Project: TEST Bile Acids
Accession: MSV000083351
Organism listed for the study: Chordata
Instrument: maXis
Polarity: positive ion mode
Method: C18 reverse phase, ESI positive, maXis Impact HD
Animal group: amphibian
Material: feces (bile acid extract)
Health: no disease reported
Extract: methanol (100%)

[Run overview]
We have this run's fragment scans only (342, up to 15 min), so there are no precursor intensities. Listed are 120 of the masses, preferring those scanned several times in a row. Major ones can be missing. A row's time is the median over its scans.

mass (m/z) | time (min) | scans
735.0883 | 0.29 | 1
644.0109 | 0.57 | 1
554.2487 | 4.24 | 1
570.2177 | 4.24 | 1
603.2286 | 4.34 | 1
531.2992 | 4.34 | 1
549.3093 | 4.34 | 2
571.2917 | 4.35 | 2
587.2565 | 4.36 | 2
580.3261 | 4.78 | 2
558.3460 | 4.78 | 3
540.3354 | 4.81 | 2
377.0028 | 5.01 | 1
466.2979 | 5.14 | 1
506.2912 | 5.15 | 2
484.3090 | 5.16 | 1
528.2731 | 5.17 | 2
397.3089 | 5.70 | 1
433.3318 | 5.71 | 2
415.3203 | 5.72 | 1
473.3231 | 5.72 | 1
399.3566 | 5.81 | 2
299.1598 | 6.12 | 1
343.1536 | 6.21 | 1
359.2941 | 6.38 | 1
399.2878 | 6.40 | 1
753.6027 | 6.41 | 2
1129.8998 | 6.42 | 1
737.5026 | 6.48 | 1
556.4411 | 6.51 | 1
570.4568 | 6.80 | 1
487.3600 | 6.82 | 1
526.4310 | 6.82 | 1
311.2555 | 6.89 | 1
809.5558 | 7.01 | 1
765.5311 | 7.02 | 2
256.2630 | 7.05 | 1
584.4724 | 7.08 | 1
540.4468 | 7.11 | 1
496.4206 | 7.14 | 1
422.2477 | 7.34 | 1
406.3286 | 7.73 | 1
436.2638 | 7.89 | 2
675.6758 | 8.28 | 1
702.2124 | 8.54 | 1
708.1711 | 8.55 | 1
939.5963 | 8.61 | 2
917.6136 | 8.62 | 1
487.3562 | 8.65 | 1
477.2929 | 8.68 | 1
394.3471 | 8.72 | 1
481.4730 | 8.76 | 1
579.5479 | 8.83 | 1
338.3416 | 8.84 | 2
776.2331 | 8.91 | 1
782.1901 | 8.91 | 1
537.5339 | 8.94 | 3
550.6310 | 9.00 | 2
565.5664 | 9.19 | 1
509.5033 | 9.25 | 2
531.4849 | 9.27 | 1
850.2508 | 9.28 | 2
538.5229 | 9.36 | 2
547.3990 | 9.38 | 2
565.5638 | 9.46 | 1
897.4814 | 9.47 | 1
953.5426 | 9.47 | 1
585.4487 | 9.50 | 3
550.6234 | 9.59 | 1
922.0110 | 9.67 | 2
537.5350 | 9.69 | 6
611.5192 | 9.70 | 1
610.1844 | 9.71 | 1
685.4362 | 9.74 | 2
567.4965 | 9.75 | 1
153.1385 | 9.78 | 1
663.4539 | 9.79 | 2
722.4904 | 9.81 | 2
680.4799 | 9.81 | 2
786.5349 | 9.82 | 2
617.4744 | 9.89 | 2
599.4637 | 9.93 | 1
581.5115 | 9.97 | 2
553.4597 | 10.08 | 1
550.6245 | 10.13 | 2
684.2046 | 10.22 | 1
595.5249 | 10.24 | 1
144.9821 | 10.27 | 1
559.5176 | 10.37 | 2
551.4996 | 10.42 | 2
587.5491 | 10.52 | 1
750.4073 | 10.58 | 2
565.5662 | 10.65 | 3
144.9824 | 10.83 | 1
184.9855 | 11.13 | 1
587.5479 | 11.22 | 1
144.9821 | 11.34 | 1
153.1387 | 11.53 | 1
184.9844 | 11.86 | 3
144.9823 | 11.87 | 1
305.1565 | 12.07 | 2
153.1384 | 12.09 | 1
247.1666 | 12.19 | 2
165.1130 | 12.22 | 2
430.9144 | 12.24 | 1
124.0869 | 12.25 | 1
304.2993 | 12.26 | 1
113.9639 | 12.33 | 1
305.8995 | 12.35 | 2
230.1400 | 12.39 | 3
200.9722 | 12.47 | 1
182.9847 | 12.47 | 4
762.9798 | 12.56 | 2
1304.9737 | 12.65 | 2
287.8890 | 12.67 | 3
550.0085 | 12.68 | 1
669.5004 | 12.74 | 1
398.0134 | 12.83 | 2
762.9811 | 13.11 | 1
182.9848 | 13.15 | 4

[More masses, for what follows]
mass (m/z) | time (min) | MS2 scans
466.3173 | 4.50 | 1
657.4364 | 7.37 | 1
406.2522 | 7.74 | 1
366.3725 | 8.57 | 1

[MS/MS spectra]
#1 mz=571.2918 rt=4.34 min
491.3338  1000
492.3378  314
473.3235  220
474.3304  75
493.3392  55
C27H48NaO9S+; most likely C27H48O9S as [M+Na]+. No structure assigned. Likely class: Steroids and steroid derivatives.
Assigned peaks:
473.3235 C27H46NaO5+ (H2O4S lost)
491.3338 C27H48NaO6+ (SO3 lost)

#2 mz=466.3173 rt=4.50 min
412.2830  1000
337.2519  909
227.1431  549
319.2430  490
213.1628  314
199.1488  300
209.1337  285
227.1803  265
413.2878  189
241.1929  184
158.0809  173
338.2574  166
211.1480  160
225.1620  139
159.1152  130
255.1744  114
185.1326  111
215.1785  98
Level 3: C26H43NO6 | [M+H]+ | glycocholic acid or isomer | CC(CCC(=O)NCC(=O)O)C1CCC2C3C(O)CC4CC(O)CCC4(C)C3CC(O)C12C The spectrum does not separate it from glycohyocholic acid (CC(CCC(=O)NCC(=O)O)C1CCC2C3C(O)C(O)C4CC(O)CCC4(C)C3CCC12C). (Lipids and lipid-like molecules > Steroids and steroid derivatives).
Assigned peaks:
158.0809 C7H12NO3+
185.1326 C14H17+
199.1488 C15H19+
211.1480 C16H19+
213.1628 C16H21+
215.1785 C16H23+
227.1431 C16H19O+
255.1744 C18H23O+
319.2430 C24H31+
337.2519 C24H33O+
412.2830 C26H38NO3+ (3 H2O lost)

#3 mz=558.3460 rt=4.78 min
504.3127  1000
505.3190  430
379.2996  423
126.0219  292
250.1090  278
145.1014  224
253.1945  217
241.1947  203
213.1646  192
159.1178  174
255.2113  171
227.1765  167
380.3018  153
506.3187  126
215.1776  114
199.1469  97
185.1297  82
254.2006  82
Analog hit: a known compound | CC(CCC(=O)NCCS(=O)(=O)O)C1C(O)CC2C3C(O)CC4CC(O)CCC4(C)C3CCC21C | [M+H]+ | delta +42.0470 | +C3H6. Ion C29H52NO7S+, neutral C29H51NO7S. The scaffold is a hypothesis.
Assigned peaks:
126.0219 C2H8NO3S+
145.1014 C11H13+
159.1178 C12H15+
213.1646 C16H21+
241.1947 C18H25+
253.1945 C19H25+
255.2113 C19H27+
379.2996 C27H39O+
504.3127 C29H46NO4S+ (3 H2O lost)

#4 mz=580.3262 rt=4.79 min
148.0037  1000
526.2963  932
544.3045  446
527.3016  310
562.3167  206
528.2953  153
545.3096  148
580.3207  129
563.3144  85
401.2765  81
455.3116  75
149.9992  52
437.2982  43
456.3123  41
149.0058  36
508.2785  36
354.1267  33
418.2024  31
Elutes with scan 3, and together they fit one molecule, C29H51NO7S, as [M+H]+ there and [M+Na]+ here. That would make the ion C29H51NNaO7S+.
Assigned peaks:
149.9992 C5H5NNaOS+
528.2953 C25H47NNaO7S+ (C4H4 lost)
562.3167 C29H49NNaO6S+ (H2O lost)

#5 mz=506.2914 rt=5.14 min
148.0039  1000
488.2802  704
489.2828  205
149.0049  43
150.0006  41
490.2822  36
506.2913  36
C26H45NNaO5S+; most likely C26H45NO5S as [M+Na]+. No structure assigned. Likely class: Steroids and steroid derivatives.
Assigned peaks:
148.0039 C2H7NNaO3S+
150.0006 C7H4NOS+
488.2802 C26H43NNaO4S+ (H2O lost)
506.2913 C26H45NNaO5S+ (precursor)
Chance of each structure for C26H45NO5S [M+Na]+:
CC(CCC(=O)NCCS(=O)(=O)O)C1CCC2C3C(O)CC4CCCCC4(C)C3CCC12C, p=0.08
CC(CCC(=O)NCCS(=O)(=O)O)C1CCC2C3CCC4CC(O)CCC4(C)C3CC(C)C12, p=0.04
none of these, p=0.88

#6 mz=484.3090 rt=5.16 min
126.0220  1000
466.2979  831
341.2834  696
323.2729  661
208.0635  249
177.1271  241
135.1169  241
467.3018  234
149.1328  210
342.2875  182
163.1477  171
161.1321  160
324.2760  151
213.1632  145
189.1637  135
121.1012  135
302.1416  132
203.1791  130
Appears at about the same time as scan 5, and together they fit one molecule, C26H45NO5S, as [M+Na]+ there and [M+H]+ here. Putatively Taurolithocholic acid (C26H45NO5S, [M+H]+): CC(CCC(=O)NCCS(=O)(=O)O)C1CCC2C3CCC4CC(O)CCC4(C)C3CCC12C. Belongs to Lipids and lipid-like molecules / Steroids and steroid derivatives.
Assigned peaks:
121.1012 C9H13+
126.0220 C2H8NO3S+
135.1169 C10H15+
149.1328 C11H17+
161.1321 C12H17+
163.1477 C12H19+
177.1271 C12H17O+
189.1637 C14H21+
203.1791 C15H23+
208.0635 C7H14NO4S+ (piece *C(C)CCC(=O)NCCS(=O)(=O)O)
213.1632 C16H21+
302.1416 C14H24NO4S+
323.2729 C24H35+
341.2834 C24H37O+
466.2979 C26H44NO4S+ (H2O lost)

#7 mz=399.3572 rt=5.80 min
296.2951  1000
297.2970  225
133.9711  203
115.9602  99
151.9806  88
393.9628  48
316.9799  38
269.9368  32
Likely pendecamaine, CCCCCCCCCCCCCCCC(=O)NCCC[N+](C)(C)CC(=O)[O-] or a close isomer (C23H46N2O3, [M+H]+). Likely class: Carboxylic acids and derivatives. A better scan would help confirm this.
Assigned peaks:
296.2951 C19H38NO+

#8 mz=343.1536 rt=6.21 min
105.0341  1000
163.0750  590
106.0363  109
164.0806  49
Tentatively Di(propylene glycol) dibenzoate, CC(COCC(C)OC(=O)c1ccccc1)OC(=O)c1ccccc1 (C20H22O5, [M+H]+). Likely class: Benzene and substituted derivatives.
Assigned peaks:
105.0341 C7H5O+
163.0750 C10H11O2+
Chance of each structure for C20H22O5 [M+H]+:
Di(propylene glycol) dibenzoate, CC(COCC(C)OC(=O)c1ccccc1)OC(=O)c1ccccc1, p=0.60
2-(2-benzoyloxypropoxy)propyl benzoate, CC(COC(=O)c1ccccc1)OCC(C)OC(=O)c1ccccc1, p=0.11
3-(3-benzoyloxypropoxy)propyl benzoate, O=C(OCCCOCCCOC(=O)c1ccccc1)c1ccccc1, p=0.10
2-(1-benzoyloxypropan-2-yloxy)propyl benzoate, CC(COC(=O)c1ccccc1)OC(C)COC(=O)c1ccccc1, p=0.09
none of these, p=0.10

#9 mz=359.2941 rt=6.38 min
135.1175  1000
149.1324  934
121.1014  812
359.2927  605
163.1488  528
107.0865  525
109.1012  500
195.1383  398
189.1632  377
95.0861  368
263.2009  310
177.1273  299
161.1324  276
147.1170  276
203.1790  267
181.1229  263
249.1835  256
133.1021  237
Tentatively Lithocholic acid, CC(CCC(=O)O)C1CCC2C3CCC4CC(O)CCC4(C)C3CCC12C or a related isomer (C24H40O3, [M+H-H2O]+). Likely class: Steroids and steroid derivatives.
Assigned peaks:
95.0861 C7H11+
107.0865 C8H11+
109.1012 C8H13+
121.1014 C9H13+
133.1021 C10H13+
135.1175 C10H15+
147.1170 C11H15+
149.1324 C11H17+
161.1324 C12H17+
163.1488 C12H19+
177.1273 C12H17O+
181.1229 C11H17O2+
189.1632 C14H21+
195.1383 C12H19O2+
203.1790 C15H23+
263.2009 C17H27O2+ (C7H12 lost)
359.2927 C24H39O2+ (precursor)
Chance of each structure for C24H40O3 [M+H-H2O]+:
Lithocholic acid, CC(CCC(=O)O)C1CCC2C3CCC4CC(O)CCC4(C)C3CCC12C, p=0.48
CC(CCC(=O)O)C1CCC2C3CCC4CCCC(O)C4(C)C3CCC12C, p=0.04
CC(CCC1CCC2C3CCC4CC(O)CCC4(C)C3CCC12C)C(=O)O, p=0.03
none of these, p=0.45

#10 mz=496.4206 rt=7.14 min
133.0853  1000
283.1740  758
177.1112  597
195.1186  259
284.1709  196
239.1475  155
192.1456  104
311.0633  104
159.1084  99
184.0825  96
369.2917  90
Tentatively 3,6,9,12,15,18-Hexaoxadotriacontan-1-ol, CCCCCCCCCCCCCCOCCOCCOCCOCCOCCOCCO or a related isomer (C26H54O7, [M+NH4]+). Likely class: Organooxygen compounds.
Assigned peaks:
184.0825 C5H14NO6+
283.1740 C12H27O7+
284.1709 C11H26NO7+
Chance of each structure for C26H54O7 [M+NH4]+:
3,6,9,12,15,18-Hexaoxadotriacontan-1-ol, CCCCCCCCCCCCCCOCCOCCOCCOCCOCCOCCO, p=0.43
CCCCCCCCCCCCC(C)OCCOCCOCCOCCOCCOCCO (in silico), p=0.07
none of these, p=0.50

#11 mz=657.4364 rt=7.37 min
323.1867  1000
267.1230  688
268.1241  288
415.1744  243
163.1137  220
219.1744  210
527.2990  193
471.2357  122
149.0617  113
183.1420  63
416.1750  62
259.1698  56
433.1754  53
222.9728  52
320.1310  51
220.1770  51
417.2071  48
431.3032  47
Tentatively CC(C)(C)c1cc(CCC(=O)OCC(CO)(CO)COC(=O)CCc2cc(C(C)(C)C)c(O)c(C(C)(C)C)c2)cc(C(C)(C)C)c1O (C39H60O8, [M+H]+). Likely class: Benzene and substituted derivatives.
Assigned peaks:
219.1744 C15H23O+
259.1698 C17H23O2+
267.1230 C14H19O5+
323.1867 C18H27O5+
415.1744 C23H27O7+
471.2357 C27H35O7+
527.2990 C31H43O7+
Chance of each structure for C39H60O8 [M+H]+:
CC(C)(C)c1cc(CCC(=O)OCC(CO)(CO)COC(=O)CCc2cc(C(C)(C)C)c(O)c(C(C)(C)C)c2)cc(C(C)(C)C)c1O, p=0.62
CC(C)(C)c1cc(CCC(=O)OCC(C)(COC(=O)CCc2cc(C(C)(C)C)c(O)c(C(C)(C)C)c2)C(O)O)cc(C(C)(C)C)c1O, p=0.07
none of these, p=0.31

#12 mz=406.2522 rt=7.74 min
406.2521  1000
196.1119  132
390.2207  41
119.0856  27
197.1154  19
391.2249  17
Likely diAMS, CC(C)(c1ccccc1)c1ccc(Nc2ccc(C(C)(C)c3ccccc3)cc2)cc1 (C30H31N, [M+H]+). Likely class: Benzene and substituted derivatives.
Assigned peaks:
119.0856 C9H11+ (piece *C(C)(C)c1ccccc1)
196.1119 C14H14N+
390.2207 C29H28N+ (CH4 lost)
406.2521 C30H32N+ (precursor)
Chance of each structure for C30H31N [M+H]+:
diAMS, CC(C)(c1ccccc1)c1ccc(Nc2ccc(C(C)(C)c3ccccc3)cc2)cc1, p=0.84
none of these, p=0.16

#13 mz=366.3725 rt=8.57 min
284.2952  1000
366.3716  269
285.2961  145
Tentatively N-cyclohexyloctadecanamide, CCCCCCCCCCCCCCCCCC(=O)NC1CCCCC1 or a related isomer (C24H47NO, [M+H]+).
Assigned peaks:
284.2952 C18H38NO+ (C6H10 lost)
366.3716 C24H48NO+ (precursor)

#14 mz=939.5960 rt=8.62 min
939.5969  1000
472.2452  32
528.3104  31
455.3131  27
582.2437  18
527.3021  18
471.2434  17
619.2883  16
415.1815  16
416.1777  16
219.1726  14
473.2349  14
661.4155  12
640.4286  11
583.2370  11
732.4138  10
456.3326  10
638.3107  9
Tentatively CC(C)(C)c1cc(CCC(=O)OCC(CO)(COC(=O)CCc2cc(C(C)(C)C)c(O)c(C(C)(C)C)c2)COC(=O)CCc2cc(C(C)(C)C)c(O)c(C(C)(C)C)c2)cc(C(C)(C)C)c1O (C56H84O10, [M+Na]+). This ion alone may not settle the call.
Assigned peaks:
219.1726 C13H24NaO+
416.1777 C30H24O2+•
455.3131 C27H44NaO4+
472.2452 C27H36O7+•
473.2349 C21H38NaO10+
527.3021 C31H43O7+
528.3104 C31H44O7+•
638.3107 C36H46O10+•
640.4286 C37H61NaO7+•
939.5969 C56H84NaO10+ (precursor)

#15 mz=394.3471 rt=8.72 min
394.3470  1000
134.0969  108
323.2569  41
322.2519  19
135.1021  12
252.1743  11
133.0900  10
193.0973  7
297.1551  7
Likely DODPA, CC(C)(C)CC(C)(C)c1ccc(Nc2ccc(C(C)(C)CC(C)(C)C)cc2)cc1 (C28H43N, [M+H]+). Likely class: Benzene and substituted derivatives. A better scan would help confirm this.
Assigned peaks:
134.0969 C9H12N+
252.1743 C18H22N+
322.2519 C23H32N+ (piece *C(C)(C)c1ccc(Nc2ccc(C(C)(C)CC(C)(C)C)cc2)cc1)
394.3470 C28H44N+ (precursor)
Chance of each structure for C28H43N [M+H]+:
DODPA, CC(C)(C)CC(C)(C)c1ccc(Nc2ccc(C(C)(C)CC(C)(C)C)cc2)cc1, p=0.72
CCC(C)CC(C)(C)c1ccc(Nc2ccc(C(C)(C)CC(C)(C)C)cc2)cc1, p=0.08
CC(C)CCC(C)(C)c1ccc(Nc2ccc(C(C)(C)CC(C)(C)C)cc2)cc1, p=0.03
none of these, p=0.17

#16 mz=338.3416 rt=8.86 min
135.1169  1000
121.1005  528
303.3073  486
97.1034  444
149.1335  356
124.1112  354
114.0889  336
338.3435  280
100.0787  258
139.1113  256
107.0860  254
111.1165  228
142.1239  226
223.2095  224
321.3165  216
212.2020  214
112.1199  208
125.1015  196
Tentatively the lipid FA 22:1 amide (C22H43NO, [M+H]+).

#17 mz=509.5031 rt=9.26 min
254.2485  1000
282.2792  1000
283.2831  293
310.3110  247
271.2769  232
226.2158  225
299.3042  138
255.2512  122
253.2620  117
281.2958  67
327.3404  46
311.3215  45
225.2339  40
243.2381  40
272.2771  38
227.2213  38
Tentatively N-[2-(tetradecanoylamino)ethyl]hexadecanamide, CCCCCCCCCCCCCCCC(=O)NCCNC(=O)CCCCCCCCCCCCC or a related isomer (C32H64N2O2, [M+H]+). Likely class: Fatty Acyls.
Assigned peaks:
226.2158 C14H28NO+
254.2485 C16H32NO+
281.2958 C18H37N2+
282.2792 C18H36NO+
310.3110 C20H40NO+

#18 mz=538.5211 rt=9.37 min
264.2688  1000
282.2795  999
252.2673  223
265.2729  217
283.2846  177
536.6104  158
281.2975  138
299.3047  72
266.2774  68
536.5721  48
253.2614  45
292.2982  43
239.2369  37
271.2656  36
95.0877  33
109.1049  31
Lipid: Cer 18:1;O2/16:0 (C34H67NO3, [M+H]+). Double-bond positions are not determined.
Assigned peaks:
264.2688 C18H34N+
282.2795 C18H36NO+

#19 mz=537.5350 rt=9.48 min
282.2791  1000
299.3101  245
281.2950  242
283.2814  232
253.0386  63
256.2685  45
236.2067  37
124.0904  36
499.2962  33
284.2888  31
C34H69N2O2+; most likely C34H68N2O2 as [M+H]+. No structure assigned. A better scan would help confirm this.
Assigned peaks:
281.2950 C18H37N2+
282.2791 C18H36NO+
Chance of each structure for C34H68N2O2 [M+H]+:
N-[2-(hexadecanoylamino)ethyl]hexadecanamide, CCCCCCCCCCCCCCCC(=O)NCCNC(=O)CCCCCCCCCCCCCCC, p=0.28
2-hexyl-N-[2-(2-hexyldecanoylamino)ethyl]decanamide, CCCCCCCCC(CCCCCC)C(=O)NCCNC(=O)C(CCCCCC)CCCCCCCC, p=0.04
none of these, p=0.68

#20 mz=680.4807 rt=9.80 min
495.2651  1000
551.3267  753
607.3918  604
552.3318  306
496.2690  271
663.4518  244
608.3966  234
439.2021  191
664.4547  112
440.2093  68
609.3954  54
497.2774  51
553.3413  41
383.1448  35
Likely Tris(2,4-di-tert-butylphenyl)phosphate, CC(C)(C)c1ccc(OP(=O)(Oc2ccc(C(C)(C)C)cc2C(C)(C)C)Oc2ccc(C(C)(C)C)cc2C(C)(C)C)c(C(C)(C)C)c1 (C42H63O4P, [M+NH4]+). Likely class: Organic phosphoric acids and derivatives.
Assigned peaks:
439.2021 C26H32O4P+
495.2651 C30H40O4P+
551.3267 C34H48O4P+
607.3918 C38H56O4P+ (C4H11N lost)
663.4518 C42H64O4P+ (NH3 lost)
Chance of each structure for C42H63O4P [M+NH4]+:
Tris(2,4-di-tert-butylphenyl)phosphate, CC(C)(C)c1ccc(OP(=O)(Oc2ccc(C(C)(C)C)cc2C(C)(C)C)Oc2ccc(C(C)(C)C)cc2C(C)(C)C)c(C(C)(C)C)c1, p=0.80
none of these, p=0.20

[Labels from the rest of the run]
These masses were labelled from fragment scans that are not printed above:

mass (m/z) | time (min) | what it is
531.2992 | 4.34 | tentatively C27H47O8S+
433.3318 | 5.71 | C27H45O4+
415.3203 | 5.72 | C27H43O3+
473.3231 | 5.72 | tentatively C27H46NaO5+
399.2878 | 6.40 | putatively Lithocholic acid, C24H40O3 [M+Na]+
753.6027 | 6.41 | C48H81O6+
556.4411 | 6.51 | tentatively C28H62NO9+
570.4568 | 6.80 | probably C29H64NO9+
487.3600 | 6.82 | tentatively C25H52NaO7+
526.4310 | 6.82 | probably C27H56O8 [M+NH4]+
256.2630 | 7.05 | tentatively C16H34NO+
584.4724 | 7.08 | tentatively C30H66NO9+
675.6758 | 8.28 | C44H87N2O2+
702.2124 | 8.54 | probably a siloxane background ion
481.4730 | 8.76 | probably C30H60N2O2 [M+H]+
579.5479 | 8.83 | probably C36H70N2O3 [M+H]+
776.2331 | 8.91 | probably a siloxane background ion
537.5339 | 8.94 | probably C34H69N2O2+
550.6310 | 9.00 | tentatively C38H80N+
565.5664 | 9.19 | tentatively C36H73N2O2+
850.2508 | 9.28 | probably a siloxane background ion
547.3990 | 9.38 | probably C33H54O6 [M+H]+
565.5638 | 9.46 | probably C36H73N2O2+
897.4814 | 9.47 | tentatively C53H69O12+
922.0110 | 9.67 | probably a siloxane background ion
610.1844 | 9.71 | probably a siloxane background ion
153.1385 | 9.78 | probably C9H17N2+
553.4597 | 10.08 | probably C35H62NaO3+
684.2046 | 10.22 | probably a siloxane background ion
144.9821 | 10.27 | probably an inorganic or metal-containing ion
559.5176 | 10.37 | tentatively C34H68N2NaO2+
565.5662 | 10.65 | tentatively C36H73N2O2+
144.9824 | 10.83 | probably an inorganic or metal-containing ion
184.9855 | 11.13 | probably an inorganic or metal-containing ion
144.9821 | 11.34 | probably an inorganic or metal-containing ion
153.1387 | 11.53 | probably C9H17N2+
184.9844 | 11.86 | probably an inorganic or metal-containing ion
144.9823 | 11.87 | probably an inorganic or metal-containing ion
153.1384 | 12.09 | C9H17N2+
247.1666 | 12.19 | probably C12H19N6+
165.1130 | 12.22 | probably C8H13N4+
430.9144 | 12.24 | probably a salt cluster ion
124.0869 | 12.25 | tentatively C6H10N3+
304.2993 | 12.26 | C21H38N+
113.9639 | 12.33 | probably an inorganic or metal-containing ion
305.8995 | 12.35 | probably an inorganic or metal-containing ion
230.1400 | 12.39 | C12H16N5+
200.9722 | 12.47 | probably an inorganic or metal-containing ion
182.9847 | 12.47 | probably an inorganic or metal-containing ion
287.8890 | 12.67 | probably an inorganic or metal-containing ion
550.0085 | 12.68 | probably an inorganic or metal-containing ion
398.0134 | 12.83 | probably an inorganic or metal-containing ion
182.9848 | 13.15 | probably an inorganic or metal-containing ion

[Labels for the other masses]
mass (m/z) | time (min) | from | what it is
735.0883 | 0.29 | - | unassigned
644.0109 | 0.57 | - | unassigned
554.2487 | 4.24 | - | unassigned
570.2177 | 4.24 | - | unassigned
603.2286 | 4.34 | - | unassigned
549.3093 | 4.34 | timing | probably [M+H]+ of the molecule that gives 571.2917 (C27H48O9S)
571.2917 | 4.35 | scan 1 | probably C27H48O9S [M+Na]+
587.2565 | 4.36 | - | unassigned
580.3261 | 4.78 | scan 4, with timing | probably [M+Na]+ of the molecule that gives 558.3460 (C29H51NO7S)
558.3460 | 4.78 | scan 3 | probably C29H51NO7S [M+H]+
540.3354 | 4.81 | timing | probably [M+H-H2O]+ of the molecule that gives 558.3460 (C29H51NO7S)
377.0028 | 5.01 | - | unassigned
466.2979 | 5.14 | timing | probably [M+H-H2O]+ of the molecule that gives 484.3090 (putatively Taurolithocholic acid)
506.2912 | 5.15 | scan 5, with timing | probably [M+Na]+ of the molecule that gives 484.3090 (putatively Taurolithocholic acid)
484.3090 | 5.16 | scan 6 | putatively Taurolithocholic acid, C26H45NO5S [M+H]+
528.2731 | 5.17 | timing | probably [M+2Na-H]+ of the molecule that gives 484.3090 (putatively Taurolithocholic acid)
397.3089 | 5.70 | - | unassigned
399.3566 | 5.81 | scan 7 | likely pendecamaine or an isomer, C23H46N2O3 [M+H]+, usually a lab contaminant
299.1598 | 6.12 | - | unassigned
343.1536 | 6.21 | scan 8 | tentatively Di(propylene glycol) dibenzoate, C20H22O5 [M+H]+, usually a lab contaminant
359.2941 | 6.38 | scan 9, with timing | probably [M+H-H2O]+ of the molecule that gives 399.2878 (putatively Lithocholic acid)
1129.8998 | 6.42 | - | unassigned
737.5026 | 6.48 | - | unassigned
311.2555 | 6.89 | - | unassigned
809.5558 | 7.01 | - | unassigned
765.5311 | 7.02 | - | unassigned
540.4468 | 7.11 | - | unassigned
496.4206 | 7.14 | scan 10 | tentatively 3,6,9,12,15,18-Hexaoxadotriacontan-1-ol or an isomer, C26H54O7 [M+NH4]+, usually a lab contaminant
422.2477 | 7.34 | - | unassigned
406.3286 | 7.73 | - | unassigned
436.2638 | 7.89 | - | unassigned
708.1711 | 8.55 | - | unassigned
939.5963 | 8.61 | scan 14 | tentatively CC(C)(C)c1cc(CCC(=O)OCC(CO)(COC(=O)CCc2cc(C(C)(C)C)c(O)c(C(C)(C)C)c2)COC(=O)CCc2cc(C(C)(C)C)c(O)c(C(C)(C)C)c2)cc(C(C)(C)C)c1O, C56H84O10 [M+Na]+, usually a lab contaminant
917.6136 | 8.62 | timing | probably [M+H]+ of the molecule that gives 939.5963 (C56H84O10), usually a lab contaminant
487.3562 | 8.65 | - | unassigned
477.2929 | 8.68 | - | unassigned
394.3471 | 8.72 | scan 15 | likely DODPA, C28H43N [M+H]+, usually a lab contaminant
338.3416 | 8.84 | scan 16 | tentatively FA 22:1 amide, C22H43NO [M+H]+, usually a lab contaminant
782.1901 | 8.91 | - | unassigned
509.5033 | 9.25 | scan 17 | tentatively N-[2-(tetradecanoylamino)ethyl]hexadecanamide or an isomer, C32H64N2O2 [M+H]+, usually a lab contaminant
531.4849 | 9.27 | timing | probably [M+Na]+ of the molecule that gives 509.5033 (C32H64N2O2), usually a lab contaminant
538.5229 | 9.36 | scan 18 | Cer 18:1;O2/16:0, C34H67NO3 [M+H]+
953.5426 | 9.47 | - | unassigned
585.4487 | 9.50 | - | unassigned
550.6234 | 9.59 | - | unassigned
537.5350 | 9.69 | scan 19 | probably C34H68N2O2 [M+H]+
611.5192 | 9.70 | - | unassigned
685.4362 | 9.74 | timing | probably [M+Na]+ of the molecule that gives 680.4799 (likely Tris(2,4-di-tert-butylphenyl)phosphate), usually a lab contaminant
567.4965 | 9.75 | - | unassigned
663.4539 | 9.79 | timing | probably [M+H]+ of the molecule that gives 680.4799 (likely Tris(2,4-di-tert-butylphenyl)phosphate), usually a lab contaminant
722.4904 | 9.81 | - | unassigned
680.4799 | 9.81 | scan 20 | likely Tris(2,4-di-tert-butylphenyl)phosphate, C42H63O4P [M+NH4]+, usually a lab contaminant
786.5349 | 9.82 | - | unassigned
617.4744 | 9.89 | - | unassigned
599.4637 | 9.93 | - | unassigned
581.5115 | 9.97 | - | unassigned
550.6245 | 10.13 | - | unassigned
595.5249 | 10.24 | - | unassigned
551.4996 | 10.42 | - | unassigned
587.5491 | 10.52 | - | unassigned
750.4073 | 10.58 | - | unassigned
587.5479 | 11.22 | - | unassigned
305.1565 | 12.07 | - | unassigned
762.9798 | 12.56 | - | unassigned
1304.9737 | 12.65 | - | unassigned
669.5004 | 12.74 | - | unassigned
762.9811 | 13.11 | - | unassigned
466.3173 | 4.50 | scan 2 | tentatively glycocholic acid or an isomer, C26H43NO6 [M+H]+
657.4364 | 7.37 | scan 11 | tentatively CC(C)(C)c1cc(CCC(=O)OCC(CO)(CO)COC(=O)CCc2cc(C(C)(C)C)c(O)c(C(C)(C)C)c2)cc(C(C)(C)C)c1O, C39H60O8 [M+H]+, usually a lab contaminant
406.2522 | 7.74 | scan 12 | likely diAMS, C30H31N [M+H]+, usually a lab contaminant
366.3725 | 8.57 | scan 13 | tentatively N-cyclohexyloctadecanamide or an isomer, C24H47NO [M+H]+, usually a lab contaminant

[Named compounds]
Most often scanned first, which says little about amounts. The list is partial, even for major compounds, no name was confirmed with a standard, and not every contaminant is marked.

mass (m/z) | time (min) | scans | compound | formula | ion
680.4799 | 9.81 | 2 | likely Tris(2,4-di-tert-butylphenyl)phosphate, usually a lab contaminant | C42H63O4P | [M+NH4]+
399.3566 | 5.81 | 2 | likely pendecamaine or an isomer, usually a lab contaminant | C23H46N2O3 | [M+H]+
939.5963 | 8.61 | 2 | tentatively CC(C)(C)c1cc(CCC(=O)OCC(CO)(COC(=O)CCc2cc(C(C)(C)C)c(O)c(C(C)(C)C)c2)COC(=O)CCc2cc(C(C)(C)C)c(O)c(C(C)(C)C)c2)cc(C(C)(C)C)c1O, usually a lab contaminant | C56H84O10 | [M+Na]+
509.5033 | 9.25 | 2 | tentatively N-[2-(tetradecanoylamino)ethyl]hexadecanamide or an isomer, usually a lab contaminant | C32H64N2O2 | [M+H]+
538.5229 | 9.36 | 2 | Cer 18:1;O2/16:0 | C34H67NO3 | [M+H]+
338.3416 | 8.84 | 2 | tentatively FA 22:1 amide, usually a lab contaminant | C22H43NO | [M+H]+
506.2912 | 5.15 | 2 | putatively Taurolithocholic acid | C26H45NO5S | probably [M+Na]+
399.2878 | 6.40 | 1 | putatively Lithocholic acid | C24H40O3 | [M+Na]+
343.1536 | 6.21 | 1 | tentatively Di(propylene glycol) dibenzoate, usually a lab contaminant | C20H22O5 | [M+H]+
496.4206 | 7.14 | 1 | tentatively 3,6,9,12,15,18-Hexaoxadotriacontan-1-ol or an isomer, usually a lab contaminant | C26H54O7 | [M+NH4]+
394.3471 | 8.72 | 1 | likely DODPA, usually a lab contaminant | C28H43N | [M+H]+
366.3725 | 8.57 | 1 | tentatively N-cyclohexyloctadecanamide or an isomer, usually a lab contaminant | C24H47NO | [M+H]+
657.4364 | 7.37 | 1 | tentatively CC(C)(C)c1cc(CCC(=O)OCC(CO)(CO)COC(=O)CCc2cc(C(C)(C)C)c(O)c(C(C)(C)C)c2)cc(C(C)(C)C)c1O, usually a lab contaminant | C39H60O8 | [M+H]+
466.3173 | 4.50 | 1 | tentatively glycocholic acid or an isomer | C26H43NO6 | [M+H]+
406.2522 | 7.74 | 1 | likely diAMS, usually a lab contaminant | C30H31N | [M+H]+